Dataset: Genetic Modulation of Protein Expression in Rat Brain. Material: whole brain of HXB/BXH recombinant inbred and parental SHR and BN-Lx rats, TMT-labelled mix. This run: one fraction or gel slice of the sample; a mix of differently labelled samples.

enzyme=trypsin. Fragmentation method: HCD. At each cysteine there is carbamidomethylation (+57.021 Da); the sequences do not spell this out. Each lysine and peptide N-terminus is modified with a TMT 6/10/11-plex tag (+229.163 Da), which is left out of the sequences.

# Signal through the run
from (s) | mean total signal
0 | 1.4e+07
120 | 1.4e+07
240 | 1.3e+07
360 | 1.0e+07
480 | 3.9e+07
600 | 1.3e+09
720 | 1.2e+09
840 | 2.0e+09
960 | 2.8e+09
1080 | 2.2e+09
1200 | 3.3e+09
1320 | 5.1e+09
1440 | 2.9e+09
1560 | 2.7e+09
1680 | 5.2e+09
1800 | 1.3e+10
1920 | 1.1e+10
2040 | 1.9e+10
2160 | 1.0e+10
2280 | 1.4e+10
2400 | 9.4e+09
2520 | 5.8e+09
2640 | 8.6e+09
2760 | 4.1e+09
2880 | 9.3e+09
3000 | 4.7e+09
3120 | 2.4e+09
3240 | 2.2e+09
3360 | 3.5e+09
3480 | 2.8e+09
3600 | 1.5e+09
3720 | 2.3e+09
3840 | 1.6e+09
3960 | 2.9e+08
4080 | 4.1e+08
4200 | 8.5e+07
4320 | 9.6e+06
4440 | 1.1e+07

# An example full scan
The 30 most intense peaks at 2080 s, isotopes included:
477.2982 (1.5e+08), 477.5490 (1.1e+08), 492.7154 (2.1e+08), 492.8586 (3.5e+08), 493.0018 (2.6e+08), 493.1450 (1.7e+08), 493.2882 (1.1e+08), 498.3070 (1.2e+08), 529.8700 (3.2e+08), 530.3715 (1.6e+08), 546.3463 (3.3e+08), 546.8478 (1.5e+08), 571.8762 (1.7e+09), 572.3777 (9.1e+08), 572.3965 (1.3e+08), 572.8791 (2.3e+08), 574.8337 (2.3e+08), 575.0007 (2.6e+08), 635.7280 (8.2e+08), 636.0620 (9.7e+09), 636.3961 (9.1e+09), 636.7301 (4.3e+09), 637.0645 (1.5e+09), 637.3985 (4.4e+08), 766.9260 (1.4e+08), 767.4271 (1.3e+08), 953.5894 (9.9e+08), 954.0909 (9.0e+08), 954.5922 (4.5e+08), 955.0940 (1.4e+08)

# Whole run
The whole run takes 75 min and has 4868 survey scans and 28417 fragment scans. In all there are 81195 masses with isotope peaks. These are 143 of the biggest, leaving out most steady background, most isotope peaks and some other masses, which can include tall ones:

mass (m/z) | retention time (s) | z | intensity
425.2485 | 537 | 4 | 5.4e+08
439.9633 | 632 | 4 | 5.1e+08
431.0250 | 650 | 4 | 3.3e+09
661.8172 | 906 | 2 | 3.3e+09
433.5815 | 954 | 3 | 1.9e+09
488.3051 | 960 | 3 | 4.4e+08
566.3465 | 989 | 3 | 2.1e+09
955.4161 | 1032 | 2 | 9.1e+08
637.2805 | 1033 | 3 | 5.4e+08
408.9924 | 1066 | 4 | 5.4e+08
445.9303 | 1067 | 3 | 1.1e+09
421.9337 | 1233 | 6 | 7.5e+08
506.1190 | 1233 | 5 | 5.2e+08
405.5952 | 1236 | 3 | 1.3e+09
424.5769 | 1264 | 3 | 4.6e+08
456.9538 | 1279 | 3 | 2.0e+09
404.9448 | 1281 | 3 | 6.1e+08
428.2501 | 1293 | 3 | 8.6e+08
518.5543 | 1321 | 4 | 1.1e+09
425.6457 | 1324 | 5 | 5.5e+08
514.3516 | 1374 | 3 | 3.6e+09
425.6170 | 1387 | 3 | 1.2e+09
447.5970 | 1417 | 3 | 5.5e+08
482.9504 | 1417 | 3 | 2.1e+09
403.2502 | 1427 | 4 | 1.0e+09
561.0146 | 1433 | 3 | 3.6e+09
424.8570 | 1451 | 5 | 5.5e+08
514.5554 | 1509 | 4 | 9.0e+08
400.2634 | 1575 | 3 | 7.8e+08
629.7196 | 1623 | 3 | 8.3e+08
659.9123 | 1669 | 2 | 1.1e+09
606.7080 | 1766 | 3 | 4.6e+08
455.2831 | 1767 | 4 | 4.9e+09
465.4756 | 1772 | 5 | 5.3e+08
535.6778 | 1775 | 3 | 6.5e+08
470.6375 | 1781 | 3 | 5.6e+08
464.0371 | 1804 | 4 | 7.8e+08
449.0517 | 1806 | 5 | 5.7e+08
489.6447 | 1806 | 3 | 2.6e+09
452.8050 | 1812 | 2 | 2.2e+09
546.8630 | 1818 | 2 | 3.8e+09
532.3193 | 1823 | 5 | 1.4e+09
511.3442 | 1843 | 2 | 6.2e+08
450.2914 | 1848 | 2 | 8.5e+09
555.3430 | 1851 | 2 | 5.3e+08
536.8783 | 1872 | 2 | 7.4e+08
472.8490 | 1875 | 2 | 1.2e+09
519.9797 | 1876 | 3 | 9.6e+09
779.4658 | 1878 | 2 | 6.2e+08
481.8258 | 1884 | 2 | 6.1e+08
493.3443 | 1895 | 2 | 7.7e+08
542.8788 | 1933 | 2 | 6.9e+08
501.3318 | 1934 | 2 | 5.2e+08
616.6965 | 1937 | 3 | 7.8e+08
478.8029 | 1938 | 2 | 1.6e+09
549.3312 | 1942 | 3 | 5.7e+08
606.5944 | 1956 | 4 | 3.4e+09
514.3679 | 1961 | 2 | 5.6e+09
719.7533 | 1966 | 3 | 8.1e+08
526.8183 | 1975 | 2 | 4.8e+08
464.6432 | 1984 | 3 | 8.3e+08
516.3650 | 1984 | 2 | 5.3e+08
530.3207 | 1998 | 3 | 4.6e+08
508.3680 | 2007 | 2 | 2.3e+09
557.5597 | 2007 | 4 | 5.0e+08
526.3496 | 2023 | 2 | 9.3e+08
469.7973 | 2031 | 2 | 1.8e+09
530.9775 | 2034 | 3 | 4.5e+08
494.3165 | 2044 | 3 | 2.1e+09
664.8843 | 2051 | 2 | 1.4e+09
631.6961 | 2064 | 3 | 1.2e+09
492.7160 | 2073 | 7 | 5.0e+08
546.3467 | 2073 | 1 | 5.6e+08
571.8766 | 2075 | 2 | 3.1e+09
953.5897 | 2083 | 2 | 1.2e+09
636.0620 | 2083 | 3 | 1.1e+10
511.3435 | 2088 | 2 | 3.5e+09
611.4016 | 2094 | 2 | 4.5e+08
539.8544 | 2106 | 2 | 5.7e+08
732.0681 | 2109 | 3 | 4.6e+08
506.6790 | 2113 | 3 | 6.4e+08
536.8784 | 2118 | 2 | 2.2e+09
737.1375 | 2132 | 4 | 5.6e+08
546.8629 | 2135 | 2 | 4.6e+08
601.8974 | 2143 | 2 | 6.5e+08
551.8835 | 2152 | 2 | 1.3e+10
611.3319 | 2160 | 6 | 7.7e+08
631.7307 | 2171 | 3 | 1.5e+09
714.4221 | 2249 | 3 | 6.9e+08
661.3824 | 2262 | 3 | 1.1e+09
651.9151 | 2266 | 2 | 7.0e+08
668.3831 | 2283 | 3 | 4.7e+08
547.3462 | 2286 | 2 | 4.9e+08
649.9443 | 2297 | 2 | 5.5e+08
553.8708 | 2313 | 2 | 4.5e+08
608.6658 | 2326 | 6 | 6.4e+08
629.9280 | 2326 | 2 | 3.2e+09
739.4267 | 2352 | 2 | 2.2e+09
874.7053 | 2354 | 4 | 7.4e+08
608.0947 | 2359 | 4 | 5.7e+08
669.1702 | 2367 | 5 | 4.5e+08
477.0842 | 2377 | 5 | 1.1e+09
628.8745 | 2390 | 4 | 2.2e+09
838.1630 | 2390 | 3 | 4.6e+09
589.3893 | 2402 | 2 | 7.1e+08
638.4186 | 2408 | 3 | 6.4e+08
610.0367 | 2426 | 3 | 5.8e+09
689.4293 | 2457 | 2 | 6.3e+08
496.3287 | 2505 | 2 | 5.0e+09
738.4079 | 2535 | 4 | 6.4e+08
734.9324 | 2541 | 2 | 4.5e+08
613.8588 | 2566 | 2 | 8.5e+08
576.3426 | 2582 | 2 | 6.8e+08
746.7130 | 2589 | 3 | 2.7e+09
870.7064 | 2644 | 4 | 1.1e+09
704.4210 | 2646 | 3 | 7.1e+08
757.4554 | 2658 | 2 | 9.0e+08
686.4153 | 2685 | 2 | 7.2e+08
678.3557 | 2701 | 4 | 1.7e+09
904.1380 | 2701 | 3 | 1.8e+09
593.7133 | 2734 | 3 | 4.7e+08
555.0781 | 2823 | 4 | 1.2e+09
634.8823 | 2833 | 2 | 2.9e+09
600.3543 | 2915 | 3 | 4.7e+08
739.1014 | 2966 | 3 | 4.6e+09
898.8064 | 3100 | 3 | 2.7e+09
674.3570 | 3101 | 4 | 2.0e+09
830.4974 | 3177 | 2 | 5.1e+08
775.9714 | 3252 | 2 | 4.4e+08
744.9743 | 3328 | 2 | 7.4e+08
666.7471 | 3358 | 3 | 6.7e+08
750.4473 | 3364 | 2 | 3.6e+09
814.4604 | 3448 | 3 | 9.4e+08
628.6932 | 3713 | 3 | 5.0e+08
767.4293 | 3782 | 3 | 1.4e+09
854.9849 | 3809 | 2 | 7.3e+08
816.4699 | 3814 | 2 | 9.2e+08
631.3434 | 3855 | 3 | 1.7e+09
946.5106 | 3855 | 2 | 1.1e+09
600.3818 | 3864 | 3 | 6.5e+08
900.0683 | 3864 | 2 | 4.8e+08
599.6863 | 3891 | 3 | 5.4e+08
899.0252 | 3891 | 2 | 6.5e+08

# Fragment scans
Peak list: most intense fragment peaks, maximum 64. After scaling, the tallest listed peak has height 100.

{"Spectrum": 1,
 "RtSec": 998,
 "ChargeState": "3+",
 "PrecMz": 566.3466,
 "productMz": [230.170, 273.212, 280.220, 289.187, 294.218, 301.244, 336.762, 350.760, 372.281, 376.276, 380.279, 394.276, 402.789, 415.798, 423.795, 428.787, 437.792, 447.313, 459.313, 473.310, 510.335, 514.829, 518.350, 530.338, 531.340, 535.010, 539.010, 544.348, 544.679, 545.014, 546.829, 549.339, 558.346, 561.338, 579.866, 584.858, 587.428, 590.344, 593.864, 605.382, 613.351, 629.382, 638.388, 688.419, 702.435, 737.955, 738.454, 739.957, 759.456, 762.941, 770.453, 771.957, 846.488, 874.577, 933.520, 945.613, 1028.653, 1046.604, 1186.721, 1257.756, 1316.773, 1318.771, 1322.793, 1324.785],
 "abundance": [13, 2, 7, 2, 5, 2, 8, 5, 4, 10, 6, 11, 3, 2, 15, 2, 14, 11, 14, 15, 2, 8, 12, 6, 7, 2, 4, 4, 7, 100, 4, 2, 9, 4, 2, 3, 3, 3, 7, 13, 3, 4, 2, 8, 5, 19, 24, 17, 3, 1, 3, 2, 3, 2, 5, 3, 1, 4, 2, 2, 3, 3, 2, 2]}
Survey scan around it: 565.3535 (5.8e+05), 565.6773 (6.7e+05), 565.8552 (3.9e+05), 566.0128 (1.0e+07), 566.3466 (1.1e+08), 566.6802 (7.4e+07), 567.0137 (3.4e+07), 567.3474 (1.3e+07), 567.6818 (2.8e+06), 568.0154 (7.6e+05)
Candidate: KLSSAM[+15.9949]SAAK (confidence 99%)
Protein: Malate dehydrogenase, cytoplasmic (Mdh1, O88989)
Peak annotations: 376.276: y1, 447.313: y2, 518.350: y3, 605.382: y4, 587.428: b1, 294.218: b1 2+, 350.760: b2 2+, 394.276: b3 2+, 874.577: b4, 437.792: b4 2+, 945.613: b5, 473.310: b5 2+, 546.829: b6 2+, 590.344: b7 2+, 688.419: y5-CH4SO, 759.456: y6-CH4SO, 846.488: y7-CH4SO, 933.520: y8-CH4SO, 1046.604: y9-CH4SO, 428.787: b4-H2O 2+, 1028.653: b6-CH4SO, 1186.721: b8-CH4SO, 1257.756: b9-CH4SO, 545.014: precursor-CH4SO 3+, 230.170: whole tag

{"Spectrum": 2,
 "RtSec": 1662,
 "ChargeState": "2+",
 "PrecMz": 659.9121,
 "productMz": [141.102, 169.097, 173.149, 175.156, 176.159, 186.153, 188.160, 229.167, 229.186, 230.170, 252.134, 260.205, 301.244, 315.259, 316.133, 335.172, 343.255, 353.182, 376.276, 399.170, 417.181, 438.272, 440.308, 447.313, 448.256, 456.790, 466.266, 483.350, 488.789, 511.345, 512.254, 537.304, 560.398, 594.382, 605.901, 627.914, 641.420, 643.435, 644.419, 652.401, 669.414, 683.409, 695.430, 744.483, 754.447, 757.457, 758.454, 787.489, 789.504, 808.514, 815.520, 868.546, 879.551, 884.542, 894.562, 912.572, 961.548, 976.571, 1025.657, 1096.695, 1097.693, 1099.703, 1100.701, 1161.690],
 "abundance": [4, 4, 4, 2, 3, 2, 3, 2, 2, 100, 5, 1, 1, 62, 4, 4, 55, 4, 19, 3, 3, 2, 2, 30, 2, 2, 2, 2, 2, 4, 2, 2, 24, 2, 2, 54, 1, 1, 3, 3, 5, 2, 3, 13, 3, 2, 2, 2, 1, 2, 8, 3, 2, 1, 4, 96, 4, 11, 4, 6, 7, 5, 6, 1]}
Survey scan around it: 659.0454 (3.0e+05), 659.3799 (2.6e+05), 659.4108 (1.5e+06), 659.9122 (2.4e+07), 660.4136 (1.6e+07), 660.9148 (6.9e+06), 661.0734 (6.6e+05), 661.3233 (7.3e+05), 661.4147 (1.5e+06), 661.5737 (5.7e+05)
Candidate: IPAM[+15.9949]TIAK (confidence 99%)
Protein: 60 kDa heat shock protein, mitochondrial (Hspd1, P63039)
Peak annotations: 376.276: y1, 447.313: y2, 560.398: y3, 976.571: y7, 488.789: y7 2+, 343.255: b1, 440.308: b2, 511.345: b3, 643.435: y4-H2O, 644.419: y4-NH3, 744.483: y5-CH4SO, 815.520: y6-CH4SO, 912.572: y7-CH4SO, 456.790: y7-CH4SO 2+, 594.382: b4-CH4SO, 695.430: b5-CH4SO, 808.514: b6-CH4SO, 879.551: b7-CH4SO, 315.259: a1, 483.350: a3, 627.914: precursor-CH4SO 2+, 316.133: int. PAM[+15.9949], 417.181: int. PAM[+15.9949]T, 230.170: whole tag

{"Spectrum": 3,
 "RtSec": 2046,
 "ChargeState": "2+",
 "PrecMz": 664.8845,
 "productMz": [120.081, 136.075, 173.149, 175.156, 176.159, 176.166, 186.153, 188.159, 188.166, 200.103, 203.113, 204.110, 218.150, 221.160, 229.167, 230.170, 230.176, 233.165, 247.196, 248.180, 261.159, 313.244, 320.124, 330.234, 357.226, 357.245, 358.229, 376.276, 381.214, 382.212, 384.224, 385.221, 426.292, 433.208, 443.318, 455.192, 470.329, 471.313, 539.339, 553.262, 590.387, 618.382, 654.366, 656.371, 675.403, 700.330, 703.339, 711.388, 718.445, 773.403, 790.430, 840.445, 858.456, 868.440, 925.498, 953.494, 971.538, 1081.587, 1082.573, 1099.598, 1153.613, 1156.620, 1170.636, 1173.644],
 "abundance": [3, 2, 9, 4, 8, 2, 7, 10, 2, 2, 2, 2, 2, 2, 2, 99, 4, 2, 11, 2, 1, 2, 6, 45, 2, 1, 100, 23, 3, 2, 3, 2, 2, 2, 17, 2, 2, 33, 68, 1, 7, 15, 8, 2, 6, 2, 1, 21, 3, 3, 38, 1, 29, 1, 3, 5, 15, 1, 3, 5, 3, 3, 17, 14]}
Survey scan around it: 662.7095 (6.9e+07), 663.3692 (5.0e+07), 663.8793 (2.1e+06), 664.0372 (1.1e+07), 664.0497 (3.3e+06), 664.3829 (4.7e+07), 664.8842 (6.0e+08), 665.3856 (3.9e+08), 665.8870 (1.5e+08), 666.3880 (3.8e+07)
Candidate: QIFGDYK (confidence 99%)
Protein: Myelin proteolipid protein (Plp1, P60203)
Peak annotations: 376.276: y1, 539.339: y2, 654.366: y3, 711.388: y4, 858.456: y5, 971.538: y6, 358.229: b1, 471.313: b2, 618.382: b3, 675.403: b4, 790.430: b5, 953.494: b6, 840.445: y5-H2O, 773.403: b5-NH3, 330.234: a1, 443.318: a2, 590.387: a3, 925.498: a6, 656.371: precursor-NH3 2+, 233.165: int. IF-CO, 261.159: int. IF, 320.124: int. FGD, 433.208: int. IFGD, 120.081: imm. F, 136.075: imm. Y, 230.170: whole tag

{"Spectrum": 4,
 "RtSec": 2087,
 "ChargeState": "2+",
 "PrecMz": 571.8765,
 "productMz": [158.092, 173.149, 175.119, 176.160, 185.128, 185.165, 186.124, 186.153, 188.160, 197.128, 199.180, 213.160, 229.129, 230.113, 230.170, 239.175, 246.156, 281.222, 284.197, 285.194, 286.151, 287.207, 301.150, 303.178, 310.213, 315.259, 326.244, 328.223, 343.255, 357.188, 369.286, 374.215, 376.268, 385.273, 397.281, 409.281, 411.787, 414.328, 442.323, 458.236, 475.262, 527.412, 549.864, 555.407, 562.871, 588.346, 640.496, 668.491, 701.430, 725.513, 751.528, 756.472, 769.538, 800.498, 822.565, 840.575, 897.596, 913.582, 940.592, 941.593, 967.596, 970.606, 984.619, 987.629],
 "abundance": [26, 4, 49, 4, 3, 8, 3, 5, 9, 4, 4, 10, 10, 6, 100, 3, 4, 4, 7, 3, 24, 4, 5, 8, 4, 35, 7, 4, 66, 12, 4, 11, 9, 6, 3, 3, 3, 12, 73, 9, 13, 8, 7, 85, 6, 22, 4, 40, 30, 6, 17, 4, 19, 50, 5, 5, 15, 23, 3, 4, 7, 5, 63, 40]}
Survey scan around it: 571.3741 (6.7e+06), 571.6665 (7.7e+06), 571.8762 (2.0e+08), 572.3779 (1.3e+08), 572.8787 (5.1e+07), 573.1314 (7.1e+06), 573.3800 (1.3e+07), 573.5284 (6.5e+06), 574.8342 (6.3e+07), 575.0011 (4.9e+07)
Candidate: LVIITAGAR (confidence 99%)
Protein: L-lactate dehydrogenase A chain (Ldha, P04642) (or a close relative)
Peak annotations: 175.119: y1, 246.156: y2, 303.178: y3, 374.215: y4, 475.262: y5, 588.346: y6, 701.430: y7, 800.498: y8, 343.255: b1, 442.323: b2, 555.407: b3, 668.491: b4, 769.538: b5, 840.575: b6, 897.596: b7, 158.092: y1-NH3, 229.129: y2-NH3, 286.151: y3-NH3, 357.188: y4-NH3, 458.236: y5-NH3, 751.528: b5-H2O, 822.565: b6-H2O, 315.259: a1, 414.328: a2, 527.412: a3, 640.496: a4, 562.871: precursor-H2O 2+, 185.165: int. VI-CO, 213.160: int. VI, 230.113: int. TAG, 301.150: int. TAGA, 310.213: int. IIT-H2O, 326.244: int. VII, 328.223: int. IIT, 230.170: whole tag

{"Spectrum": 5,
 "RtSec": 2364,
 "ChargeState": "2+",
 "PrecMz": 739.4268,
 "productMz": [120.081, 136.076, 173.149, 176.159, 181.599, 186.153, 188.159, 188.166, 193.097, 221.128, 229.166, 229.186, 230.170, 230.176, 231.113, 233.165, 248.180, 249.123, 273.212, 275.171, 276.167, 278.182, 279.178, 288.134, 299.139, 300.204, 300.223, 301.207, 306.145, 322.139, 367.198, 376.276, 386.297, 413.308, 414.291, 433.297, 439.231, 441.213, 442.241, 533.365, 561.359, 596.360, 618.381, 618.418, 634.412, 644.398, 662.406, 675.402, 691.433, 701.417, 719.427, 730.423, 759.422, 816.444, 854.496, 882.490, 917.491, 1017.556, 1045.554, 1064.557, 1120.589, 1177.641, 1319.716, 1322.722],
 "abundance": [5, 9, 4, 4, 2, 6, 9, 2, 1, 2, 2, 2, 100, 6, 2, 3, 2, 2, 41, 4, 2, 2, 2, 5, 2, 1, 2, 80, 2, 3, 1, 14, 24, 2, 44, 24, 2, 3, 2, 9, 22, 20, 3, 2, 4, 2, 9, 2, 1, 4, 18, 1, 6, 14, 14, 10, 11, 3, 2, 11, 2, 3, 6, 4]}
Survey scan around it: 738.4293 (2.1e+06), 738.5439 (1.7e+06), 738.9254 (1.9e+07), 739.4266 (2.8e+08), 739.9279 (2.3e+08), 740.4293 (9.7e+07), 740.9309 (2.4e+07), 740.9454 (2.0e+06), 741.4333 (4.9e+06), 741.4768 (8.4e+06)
Candidate: AIFTGYYGK (confidence 99%)
Protein: 2',3'-cyclic-nucleotide 3'-phosphodiesterase (Cnp, P13233)
Peak annotations: 376.276: y1, 433.297: y2, 596.360: y3, 759.422: y4, 816.444: y5, 917.491: y6, 1064.557: y7, 1177.641: y8, 301.207: b1, 414.291: b2, 561.359: b3, 662.406: b4, 719.427: b5, 882.490: b6, 1045.554: b7, 644.398: b4-H2O, 701.417: b5-H2O, 273.212: a1, 386.297: a2, 533.365: a3, 634.412: a4, 691.433: a5, 854.496: a6, 1017.556: a7, 730.423: precursor-H2O 2+, 221.128: int. FT-CO, 231.113: int. FT-H2O, 249.123: int. FT, 288.134: int. FTG-H2O, 306.145: int. FTG, 322.139: int. TGY, 120.081: imm. F, 136.076: imm. Y, 230.170: whole tag

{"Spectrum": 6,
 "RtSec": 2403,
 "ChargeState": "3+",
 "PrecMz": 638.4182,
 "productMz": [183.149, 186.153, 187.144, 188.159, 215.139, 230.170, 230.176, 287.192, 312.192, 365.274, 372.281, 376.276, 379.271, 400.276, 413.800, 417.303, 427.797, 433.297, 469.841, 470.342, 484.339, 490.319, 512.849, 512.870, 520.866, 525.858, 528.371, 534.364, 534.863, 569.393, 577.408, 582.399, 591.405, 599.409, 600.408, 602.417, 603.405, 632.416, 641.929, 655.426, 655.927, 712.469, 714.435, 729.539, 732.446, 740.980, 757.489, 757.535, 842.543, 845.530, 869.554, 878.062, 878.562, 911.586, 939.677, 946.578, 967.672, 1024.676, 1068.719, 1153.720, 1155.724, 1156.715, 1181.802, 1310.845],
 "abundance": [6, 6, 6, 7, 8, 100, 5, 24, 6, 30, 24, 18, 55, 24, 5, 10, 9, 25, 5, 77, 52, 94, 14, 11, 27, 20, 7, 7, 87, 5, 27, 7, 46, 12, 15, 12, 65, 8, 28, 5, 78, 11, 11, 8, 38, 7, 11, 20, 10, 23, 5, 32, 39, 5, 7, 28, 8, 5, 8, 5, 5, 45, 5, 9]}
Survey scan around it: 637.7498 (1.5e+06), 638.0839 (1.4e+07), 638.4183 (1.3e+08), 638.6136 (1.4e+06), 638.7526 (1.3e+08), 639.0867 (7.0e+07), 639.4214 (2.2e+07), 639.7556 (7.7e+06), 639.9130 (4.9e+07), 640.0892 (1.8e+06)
Candidate: GIKPITLELGGK (confidence 99%)
Protein: 4-trimethylaminobutyraldehyde dehydrogenase (Aldh9a1, Q9JLJ3)
Peak annotations: 376.276: y1, 433.297: y2, 490.319: y3, 603.405: y4, 732.446: y5, 845.530: y6, 946.578: y7, 1156.715: y9, 757.489: y10 2+, 287.192: b1, 400.276: b2, 757.535: b3, 379.271: b3 2+, 427.797: b4 2+, 967.672: b5, 484.339: b5 2+, 1068.719: b6, 534.863: b6 2+, 1181.802: b7, 591.405: b7 2+, 1310.845: b8, 655.927: b8 2+, 712.469: b9 2+, 740.980: b10 2+, 714.435: y5-H2O, 525.858: b6-H2O 2+, 582.399: b7-H2O 2+, 372.281: a2, 729.539: a3, 939.677: a5, 632.416: precursor-H2O 3+, 187.144: int. IT-CO, 215.139: int. IT, 312.192: int. PIT, 230.170: whole tag

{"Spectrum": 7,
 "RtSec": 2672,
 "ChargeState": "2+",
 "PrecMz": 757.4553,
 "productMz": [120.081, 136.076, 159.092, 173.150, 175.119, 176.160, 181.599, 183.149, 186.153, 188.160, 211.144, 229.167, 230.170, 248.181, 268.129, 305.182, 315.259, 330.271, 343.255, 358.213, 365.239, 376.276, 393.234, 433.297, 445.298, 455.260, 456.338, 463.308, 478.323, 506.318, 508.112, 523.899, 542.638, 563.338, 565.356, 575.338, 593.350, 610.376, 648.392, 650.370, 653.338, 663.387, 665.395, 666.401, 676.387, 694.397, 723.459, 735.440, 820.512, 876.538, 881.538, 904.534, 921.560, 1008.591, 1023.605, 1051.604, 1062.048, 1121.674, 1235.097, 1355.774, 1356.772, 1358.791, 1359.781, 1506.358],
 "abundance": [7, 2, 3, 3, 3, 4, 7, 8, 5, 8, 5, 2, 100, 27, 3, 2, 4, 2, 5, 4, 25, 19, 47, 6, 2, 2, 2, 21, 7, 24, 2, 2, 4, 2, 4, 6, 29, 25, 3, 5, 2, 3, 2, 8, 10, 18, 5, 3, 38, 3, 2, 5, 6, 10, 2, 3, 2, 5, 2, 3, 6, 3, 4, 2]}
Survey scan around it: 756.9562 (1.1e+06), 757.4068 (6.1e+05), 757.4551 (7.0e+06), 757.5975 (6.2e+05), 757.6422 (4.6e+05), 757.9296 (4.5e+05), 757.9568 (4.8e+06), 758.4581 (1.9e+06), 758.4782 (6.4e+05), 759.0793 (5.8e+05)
Candidate: YLSTPIFSK (confidence 99%)
Protein: Glutathione S-transferase Mu 1 (Gstm1, P04905)
Peak annotations: 376.276: y1, 463.308: y2, 610.376: y3, 723.459: y4, 820.512: y5, 921.560: y6, 1008.591: y7, 1121.674: y8, 393.234: b1, 506.318: b2, 593.350: b3, 694.397: b4, 904.534: b6, 1051.604: b7, 445.298: y2-H2O, 575.338: b3-H2O, 676.387: b4-H2O, 365.239: a1, 478.323: a2, 565.356: a3, 666.401: a4, 876.538: a6, 1023.605: a7, 183.149: int. PI-CO, 211.144: int. PI, 358.213: int. PIF, 120.081: imm. F, 136.076: imm. Y, 230.170: whole tag

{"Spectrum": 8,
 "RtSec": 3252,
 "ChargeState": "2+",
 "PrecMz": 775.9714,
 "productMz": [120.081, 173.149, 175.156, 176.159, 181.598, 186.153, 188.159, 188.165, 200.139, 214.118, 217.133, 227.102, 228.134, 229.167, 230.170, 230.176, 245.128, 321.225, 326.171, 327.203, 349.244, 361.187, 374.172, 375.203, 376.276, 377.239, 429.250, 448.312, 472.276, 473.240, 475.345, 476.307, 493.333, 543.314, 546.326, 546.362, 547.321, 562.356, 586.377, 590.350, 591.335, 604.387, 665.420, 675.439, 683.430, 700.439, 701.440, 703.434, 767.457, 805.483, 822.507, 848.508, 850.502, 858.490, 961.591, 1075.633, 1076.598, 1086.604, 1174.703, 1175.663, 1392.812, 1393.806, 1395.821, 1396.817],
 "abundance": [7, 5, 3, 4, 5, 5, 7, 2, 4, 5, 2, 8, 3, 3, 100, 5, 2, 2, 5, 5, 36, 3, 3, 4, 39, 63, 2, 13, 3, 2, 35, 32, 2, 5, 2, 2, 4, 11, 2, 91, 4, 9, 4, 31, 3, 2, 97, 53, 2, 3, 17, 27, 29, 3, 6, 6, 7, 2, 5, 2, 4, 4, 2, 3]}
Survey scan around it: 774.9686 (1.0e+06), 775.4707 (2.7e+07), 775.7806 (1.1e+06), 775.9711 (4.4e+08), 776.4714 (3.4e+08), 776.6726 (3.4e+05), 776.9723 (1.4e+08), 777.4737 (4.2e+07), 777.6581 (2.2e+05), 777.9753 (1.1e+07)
Candidate: FVNLFPEVK (confidence 99%)
Protein: AP-2 complex subunit alpha-2 (Ap2a2, P18484)
Peak annotations: 376.276: y1, 475.345: y2, 604.387: y3, 701.440: y4, 848.508: y5, 961.591: y6, 1075.633: y7, 1174.703: y8, 377.239: b1, 476.307: b2, 590.350: b3, 703.434: b4, 850.502: b5, 1076.598: b7, 1175.663: b8, 586.377: y3-H2O, 683.430: y4-H2O, 349.244: a1, 448.312: a2, 562.356: a3, 675.439: a4, 822.507: a5, 767.457: precursor-NH3 2+, 200.139: int. NL-CO, 214.118: int. VN, 217.133: int. FP-CO, 227.102: int. PE, 228.134: int. NL, 245.128: int. FP, 326.171: int. PEV, 327.203: int. VNL, 374.172: int. FPE, 375.203: int. NLF, 473.240: int. FPEV, 120.081: imm. F, 230.170: whole tag

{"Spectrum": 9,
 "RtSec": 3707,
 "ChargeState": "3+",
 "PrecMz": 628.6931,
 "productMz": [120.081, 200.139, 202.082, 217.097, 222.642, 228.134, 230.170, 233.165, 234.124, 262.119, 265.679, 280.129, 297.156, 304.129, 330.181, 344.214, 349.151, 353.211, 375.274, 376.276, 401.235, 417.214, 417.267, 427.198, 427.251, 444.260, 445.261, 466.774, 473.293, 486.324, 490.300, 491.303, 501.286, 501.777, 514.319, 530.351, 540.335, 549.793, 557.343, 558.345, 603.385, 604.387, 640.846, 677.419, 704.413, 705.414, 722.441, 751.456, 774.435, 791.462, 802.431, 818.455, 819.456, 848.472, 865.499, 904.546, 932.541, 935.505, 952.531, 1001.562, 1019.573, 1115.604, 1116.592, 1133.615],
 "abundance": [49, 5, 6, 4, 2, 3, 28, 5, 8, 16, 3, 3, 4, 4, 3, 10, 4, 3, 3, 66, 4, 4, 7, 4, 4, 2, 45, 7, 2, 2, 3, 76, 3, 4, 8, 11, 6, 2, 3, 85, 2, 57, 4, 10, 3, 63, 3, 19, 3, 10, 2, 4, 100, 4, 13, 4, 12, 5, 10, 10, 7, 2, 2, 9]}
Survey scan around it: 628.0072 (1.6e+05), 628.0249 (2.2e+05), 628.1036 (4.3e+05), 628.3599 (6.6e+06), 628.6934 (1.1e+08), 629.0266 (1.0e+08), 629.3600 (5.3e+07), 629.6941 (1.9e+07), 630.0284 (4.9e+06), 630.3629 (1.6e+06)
Candidate: NTLFNLSNFLDK (confidence 99%)
Protein: Clathrin coat assembly protein AP180 (Snap91, Q05140) (or a close relative)
Peak annotations: 376.276: y1, 491.303: y2, 604.387: y3, 751.456: y4, 865.499: y5, 952.531: y6, 344.214: b1, 445.261: b2, 558.345: b3, 705.414: b4, 819.456: b5, 932.541: b6, 1019.573: b7, 1133.615: b8, 473.293: y2-H2O, 848.472: y5-NH3, 935.505: y6-NH3, 427.251: b2-H2O, 540.335: b3-H2O, 802.431: b5-NH3, 1001.562: b7-H2O, 1115.604: b8-H2O, 1116.592: b8-NH3, 417.267: a2, 530.351: a3, 677.419: a4, 791.462: a5, 904.546: a6, 200.139: int. NL-CO, 202.082: int. SN, 228.134: int. NL, 234.124: int. FN-CO, 262.119: int. FN, 349.151: int. SNF, 120.081: imm. F, 230.170: whole tag

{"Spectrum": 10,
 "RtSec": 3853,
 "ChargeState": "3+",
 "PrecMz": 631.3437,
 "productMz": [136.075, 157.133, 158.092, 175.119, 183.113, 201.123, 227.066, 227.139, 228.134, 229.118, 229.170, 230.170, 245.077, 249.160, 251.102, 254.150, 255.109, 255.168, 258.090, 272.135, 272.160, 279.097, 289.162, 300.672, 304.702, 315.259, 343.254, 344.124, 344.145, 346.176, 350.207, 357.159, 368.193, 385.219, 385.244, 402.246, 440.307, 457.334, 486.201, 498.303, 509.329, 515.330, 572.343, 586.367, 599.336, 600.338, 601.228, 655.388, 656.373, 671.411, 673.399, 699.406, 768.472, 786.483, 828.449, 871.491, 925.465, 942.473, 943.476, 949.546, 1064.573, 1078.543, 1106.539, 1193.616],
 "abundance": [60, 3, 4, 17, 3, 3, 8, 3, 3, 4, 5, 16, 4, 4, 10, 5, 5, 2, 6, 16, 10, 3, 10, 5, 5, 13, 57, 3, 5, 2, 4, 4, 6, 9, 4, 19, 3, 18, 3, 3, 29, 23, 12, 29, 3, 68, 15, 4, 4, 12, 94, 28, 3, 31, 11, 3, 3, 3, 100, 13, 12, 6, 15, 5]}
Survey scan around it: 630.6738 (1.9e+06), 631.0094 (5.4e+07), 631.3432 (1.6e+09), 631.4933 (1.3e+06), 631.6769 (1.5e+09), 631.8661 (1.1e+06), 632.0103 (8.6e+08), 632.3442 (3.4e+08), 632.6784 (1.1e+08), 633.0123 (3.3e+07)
Candidate: LPCVEDYLSAILNR (confidence 99%)
Protein: Albumin (Alb, P02770)
Peak annotations: 175.119: y1, 289.162: y2, 402.246: y3, 515.330: y4, 586.367: y5, 673.399: y6, 786.483: y7, 949.546: y8, 1064.573: y9, 1193.616: y10, 343.254: b1, 440.307: b2, 600.338: b3, 699.406: b4, 828.449: b5, 943.476: b6, 1106.539: b7, 158.092: y1-NH3, 272.135: y2-NH3, 385.219: y3-NH3, 498.303: y4-NH3, 655.388: y6-H2O, 656.373: y6-NH3, 768.472: y7-H2O, 925.465: b6-H2O, 315.259: a1, 572.343: a3, 671.411: a4, 1078.543: a7, 183.113: int. LS-H2O, 201.123: int. LS, 227.066: int. ED-H2O, 228.134: int. LN, 229.118: int. VE, 245.077: int. ED, 251.102: int. DY-CO, 254.150: int. LSA-H2O, 258.090: int. PC, 272.160: int. LSA, 279.097: int. DY, 344.145: int. VED, 357.159: int. PCV, 385.244: int. LSAI, 486.201: int. PCVE, 601.228: int. PCVED, 136.075: imm. Y, 230.170: whole tag

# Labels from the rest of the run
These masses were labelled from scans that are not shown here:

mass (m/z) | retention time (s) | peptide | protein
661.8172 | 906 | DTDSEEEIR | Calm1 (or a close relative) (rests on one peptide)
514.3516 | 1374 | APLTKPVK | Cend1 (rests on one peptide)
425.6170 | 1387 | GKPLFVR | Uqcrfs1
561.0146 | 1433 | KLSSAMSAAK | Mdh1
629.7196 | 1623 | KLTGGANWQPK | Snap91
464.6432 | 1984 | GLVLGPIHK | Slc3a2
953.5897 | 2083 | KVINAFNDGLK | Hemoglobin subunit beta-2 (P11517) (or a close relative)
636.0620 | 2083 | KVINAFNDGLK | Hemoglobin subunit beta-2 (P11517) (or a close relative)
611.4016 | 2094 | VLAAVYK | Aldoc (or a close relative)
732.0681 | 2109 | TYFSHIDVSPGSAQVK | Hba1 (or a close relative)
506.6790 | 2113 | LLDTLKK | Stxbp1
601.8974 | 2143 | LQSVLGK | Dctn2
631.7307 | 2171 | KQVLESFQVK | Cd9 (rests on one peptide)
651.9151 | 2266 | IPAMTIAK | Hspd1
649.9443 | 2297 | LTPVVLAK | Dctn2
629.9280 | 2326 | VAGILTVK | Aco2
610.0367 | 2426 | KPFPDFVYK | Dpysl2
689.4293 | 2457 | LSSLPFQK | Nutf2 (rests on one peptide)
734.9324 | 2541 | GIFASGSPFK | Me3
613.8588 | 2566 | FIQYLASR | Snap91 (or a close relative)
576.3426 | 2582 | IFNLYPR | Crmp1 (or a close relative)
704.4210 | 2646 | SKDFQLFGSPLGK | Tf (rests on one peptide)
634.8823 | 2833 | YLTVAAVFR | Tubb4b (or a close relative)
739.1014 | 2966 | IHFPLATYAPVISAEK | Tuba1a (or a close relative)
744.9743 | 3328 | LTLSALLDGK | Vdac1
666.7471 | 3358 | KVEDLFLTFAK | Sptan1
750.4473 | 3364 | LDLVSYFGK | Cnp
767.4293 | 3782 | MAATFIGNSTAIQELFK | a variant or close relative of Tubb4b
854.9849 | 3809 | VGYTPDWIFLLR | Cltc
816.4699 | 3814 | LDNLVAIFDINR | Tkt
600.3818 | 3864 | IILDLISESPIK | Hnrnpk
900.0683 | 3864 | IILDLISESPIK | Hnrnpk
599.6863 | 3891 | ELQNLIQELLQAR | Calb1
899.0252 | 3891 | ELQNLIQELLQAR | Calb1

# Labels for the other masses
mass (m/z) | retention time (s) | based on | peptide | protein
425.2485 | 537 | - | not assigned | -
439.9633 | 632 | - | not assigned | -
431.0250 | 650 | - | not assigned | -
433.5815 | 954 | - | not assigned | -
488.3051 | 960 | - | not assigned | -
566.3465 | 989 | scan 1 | KLSSAM[+15.9949]SAAK | Mdh1
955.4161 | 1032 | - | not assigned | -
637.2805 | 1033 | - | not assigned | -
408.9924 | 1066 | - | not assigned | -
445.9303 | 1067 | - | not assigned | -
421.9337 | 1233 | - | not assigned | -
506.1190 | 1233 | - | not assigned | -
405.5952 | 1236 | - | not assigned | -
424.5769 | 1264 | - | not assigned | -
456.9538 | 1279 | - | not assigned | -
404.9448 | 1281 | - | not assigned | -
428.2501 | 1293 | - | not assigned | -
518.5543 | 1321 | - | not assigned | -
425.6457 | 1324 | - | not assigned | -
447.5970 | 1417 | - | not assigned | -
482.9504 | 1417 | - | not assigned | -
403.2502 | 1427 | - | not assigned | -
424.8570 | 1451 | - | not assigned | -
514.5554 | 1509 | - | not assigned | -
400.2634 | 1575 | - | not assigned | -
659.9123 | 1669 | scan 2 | IPAM[+15.9949]TIAK | Hspd1
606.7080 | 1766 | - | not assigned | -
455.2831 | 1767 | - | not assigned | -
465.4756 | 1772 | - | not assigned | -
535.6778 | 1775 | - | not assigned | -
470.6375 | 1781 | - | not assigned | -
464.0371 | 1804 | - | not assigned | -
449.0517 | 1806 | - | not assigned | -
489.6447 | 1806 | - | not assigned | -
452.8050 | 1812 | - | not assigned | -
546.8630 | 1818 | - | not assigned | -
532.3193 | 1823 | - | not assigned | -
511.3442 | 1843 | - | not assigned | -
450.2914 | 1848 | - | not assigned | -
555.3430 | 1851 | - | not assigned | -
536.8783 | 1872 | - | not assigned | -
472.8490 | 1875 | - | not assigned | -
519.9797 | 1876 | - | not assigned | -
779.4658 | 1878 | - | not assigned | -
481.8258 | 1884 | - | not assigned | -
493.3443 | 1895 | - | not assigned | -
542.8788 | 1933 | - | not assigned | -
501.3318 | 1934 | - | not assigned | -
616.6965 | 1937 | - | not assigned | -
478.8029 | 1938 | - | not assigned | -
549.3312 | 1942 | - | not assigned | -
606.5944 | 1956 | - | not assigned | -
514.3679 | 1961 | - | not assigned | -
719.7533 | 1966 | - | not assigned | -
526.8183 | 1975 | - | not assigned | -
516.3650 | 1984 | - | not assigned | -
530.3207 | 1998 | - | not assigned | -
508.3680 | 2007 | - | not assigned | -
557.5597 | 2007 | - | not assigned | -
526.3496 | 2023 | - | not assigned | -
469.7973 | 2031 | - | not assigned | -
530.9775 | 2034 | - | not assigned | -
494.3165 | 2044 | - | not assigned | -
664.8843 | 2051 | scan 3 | QIFGDYK | Plp1
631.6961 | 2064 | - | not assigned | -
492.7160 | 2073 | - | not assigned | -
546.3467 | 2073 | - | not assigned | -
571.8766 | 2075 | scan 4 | LVIITAGAR | Ldha (or a close relative)
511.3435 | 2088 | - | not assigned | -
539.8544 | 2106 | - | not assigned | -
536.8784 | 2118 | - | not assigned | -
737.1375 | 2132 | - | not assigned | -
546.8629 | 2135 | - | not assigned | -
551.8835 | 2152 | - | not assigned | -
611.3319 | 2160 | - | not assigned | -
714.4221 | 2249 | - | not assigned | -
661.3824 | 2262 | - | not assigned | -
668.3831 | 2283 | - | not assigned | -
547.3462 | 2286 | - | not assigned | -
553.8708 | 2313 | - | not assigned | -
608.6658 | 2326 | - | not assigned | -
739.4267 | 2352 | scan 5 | AIFTGYYGK | Cnp
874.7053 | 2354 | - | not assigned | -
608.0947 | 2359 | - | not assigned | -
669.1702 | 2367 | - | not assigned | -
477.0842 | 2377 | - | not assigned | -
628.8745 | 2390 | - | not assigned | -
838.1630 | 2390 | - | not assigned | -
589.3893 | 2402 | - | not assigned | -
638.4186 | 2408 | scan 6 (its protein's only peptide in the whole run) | GIKPITLELGGK | Aldh9a1 (rests on one peptide)
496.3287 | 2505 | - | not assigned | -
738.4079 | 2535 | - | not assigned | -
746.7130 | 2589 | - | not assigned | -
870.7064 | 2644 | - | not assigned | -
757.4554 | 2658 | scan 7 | YLSTPIFSK | Gstm1
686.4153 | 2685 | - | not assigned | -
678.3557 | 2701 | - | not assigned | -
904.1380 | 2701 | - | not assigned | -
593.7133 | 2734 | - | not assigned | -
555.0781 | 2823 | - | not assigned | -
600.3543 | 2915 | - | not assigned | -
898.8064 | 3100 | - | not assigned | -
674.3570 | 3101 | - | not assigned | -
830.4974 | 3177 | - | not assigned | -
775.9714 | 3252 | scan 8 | FVNLFPEVK | Ap2a2
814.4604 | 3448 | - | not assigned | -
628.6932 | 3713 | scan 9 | NTLFNLSNFLDK | Snap91 (or a close relative)
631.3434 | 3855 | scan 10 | LPCVEDYLSAILNR | Alb
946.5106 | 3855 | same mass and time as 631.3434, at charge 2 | LPCVEDYLSAILNR | Alb

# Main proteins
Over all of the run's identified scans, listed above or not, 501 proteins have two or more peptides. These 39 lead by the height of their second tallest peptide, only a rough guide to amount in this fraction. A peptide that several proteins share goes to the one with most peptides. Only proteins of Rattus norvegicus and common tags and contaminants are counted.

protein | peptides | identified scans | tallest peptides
2',3'-cyclic-nucleotide 3'-phosphodiesterase (Cnp, P13233) | 8 | 13 | 3.6e+09 2.2e+09 2.7e+08
Tubulin beta-4B chain (Tubb4b, Q6P9T8) | 10 | 44 | 2.9e+09 1.4e+09 6.4e+08
Clathrin coat assembly protein AP180 (Snap91, Q05140) | 5 | 14 | 8.5e+08 8.3e+08 5.0e+08
Dynactin subunit 2 (Dctn2, Q6AYH5) | 4 | 6 | 6.5e+08 5.5e+08 3.9e+06
Tubulin alpha-1A chain (Tuba1a, P68370) (or a close relative) | 10 | 29 | 4.6e+09 4.7e+08 1.6e+07
Spectrin alpha chain, non-erythrocytic 1 (Sptan1, P16086) | 5 | 8 | 6.7e+08 4.3e+08 1.3e+07
Transketolase (Tkt, P50137) | 5 | 15 | 9.2e+08 4.0e+08 4.5e+06
Hsp90 co-chaperone Cdc37 (Cdc37, Q63692) | 2 | 3 | 3.0e+08 2.9e+08
Myelin proteolipid protein (Plp1, P60203) | 6 | 11 | 1.4e+09 2.4e+08 1.7e+07
AP-2 complex subunit mu (Ap2m1, P84092) | 3 | 10 | 3.6e+08 2.3e+08 1.5e+07
Alpha-actinin-1 (Actn1, Q9Z1P2) | 2 | 4 | 2.8e+08 2.2e+08
Elongation factor 2 (Eef2, P05197) | 5 | 11 | 4.0e+08 1.8e+08 7.5e+07
Large ribosomal subunit protein uL2 (Rpl8, P62919) | 2 | 3 | 1.9e+08 1.5e+08
Importin subunit beta-1 (Kpnb1, P52296) | 3 | 4 | 2.5e+08 1.4e+08 1.2e+06
Cytoplasmic dynein 1 heavy chain 1 (Dync1h1, P38650) | 6 | 9 | 1.6e+08 1.1e+08 1.6e+07
Calcium binding protein 39 (Cab39, A0A0G2JZH0) | 4 | 6 | 2.2e+08 1.0e+08 2.3e+06
Adenine phosphoribosyltransferase (Aprt, P36972) | 2 | 3 | 3.4e+08 9.7e+07
Synapsin-1 (Syn1, P09951) | 3 | 17 | 2.2e+09 9.2e+07 2.1e+07
Vesicle-fusing ATPase (Nsf, Q9QUL6) | 3 | 4 | 1.7e+08 8.7e+07 3.5e+06
Ankyrin 2 (Ank2, A0A0G2KAS9) | 5 | 5 | 1.9e+08 7.8e+07 3.6e+07
Peripheral plasma membrane protein CASK (Cask, Q62915) | 2 | 2 | 1.6e+08 7.8e+07
Erythrocyte membrane protein band 4.1-like 3 (Epb41l3, A6KF70) | 3 | 7 | 2.4e+08 7.7e+07 5.9e+07
Cytochrome b-c1 complex subunit Rieske, mitochondrial (Uqcrfs1, P20788) | 3 | 10 | 1.2e+09 7.6e+07 0
V-type proton ATPase subunit H (Atp6v1h, A0A8I5ZWI2) | 3 | 3 | 1.3e+08 7.5e+07 1.6e+07
Dynamin-1-like protein (Dnm1l, O35303) | 4 | 11 | 7.4e+07 6.7e+07 1.5e+07
Citrate synthase, mitochondrial (Cs, Q8VHF5) | 3 | 6 | 9.0e+07 6.3e+07 5.3e+05
Heterogeneous nuclear ribonucleoprotein U (Hnrnpu, Q6IMY8) | 3 | 11 | 6.5e+07 6.1e+07 1.3e+07
RAP1, GTPase activating protein 1, isoform CRA_a (Rap1gap, A6ITE4) | 3 | 3 | 1.5e+08 5.8e+07 0
V-type proton ATPase subunit B, brain isoform (Atp6v1b2, P62815) | 5 | 7 | 1.3e+08 5.7e+07 1.5e+06
Small ribosomal subunit protein eS4 (Rps4x, P62703) | 2 | 2 | 2.2e+08 5.7e+07
cGMP-dependent 3',5'-cyclic phosphodiesterase (Pde2a, Q01062) | 2 | 4 | 9.7e+07 5.4e+07
Potassium voltage-gated channel subfamily A member 1 (Kcna1, P10499) | 2 | 3 | 1.2e+08 5.3e+07
10 kDa heat shock protein, mitochondrial (Hspe1, P26772) | 3 | 4 | 5.2e+07 5.1e+07 4.0e+07
Glutathione reductase (Gsr, P70619) | 2 | 4 | 1.7e+08 5.0e+07
Transcriptional regulator protein Pur-beta (Purb, Q68A21) | 2 | 9 | 1.7e+08 4.8e+07
Complement C3 (C3, P01026) | 3 | 3 | 5.7e+07 4.7e+07 3.9e+07
Aconitate hydratase, mitochondrial (Aco2, Q9ER34) | 8 | 14 | 3.2e+09 4.6e+07 4.3e+07
60 kDa heat shock protein, mitochondrial (Hspd1, P63039) | 4 | 14 | 1.1e+09 4.3e+07 6.4e+06
Microtubule-associated protein 1B (Map1b, P15205) | 4 | 6 | 5.0e+07 4.2e+07 3.7e+06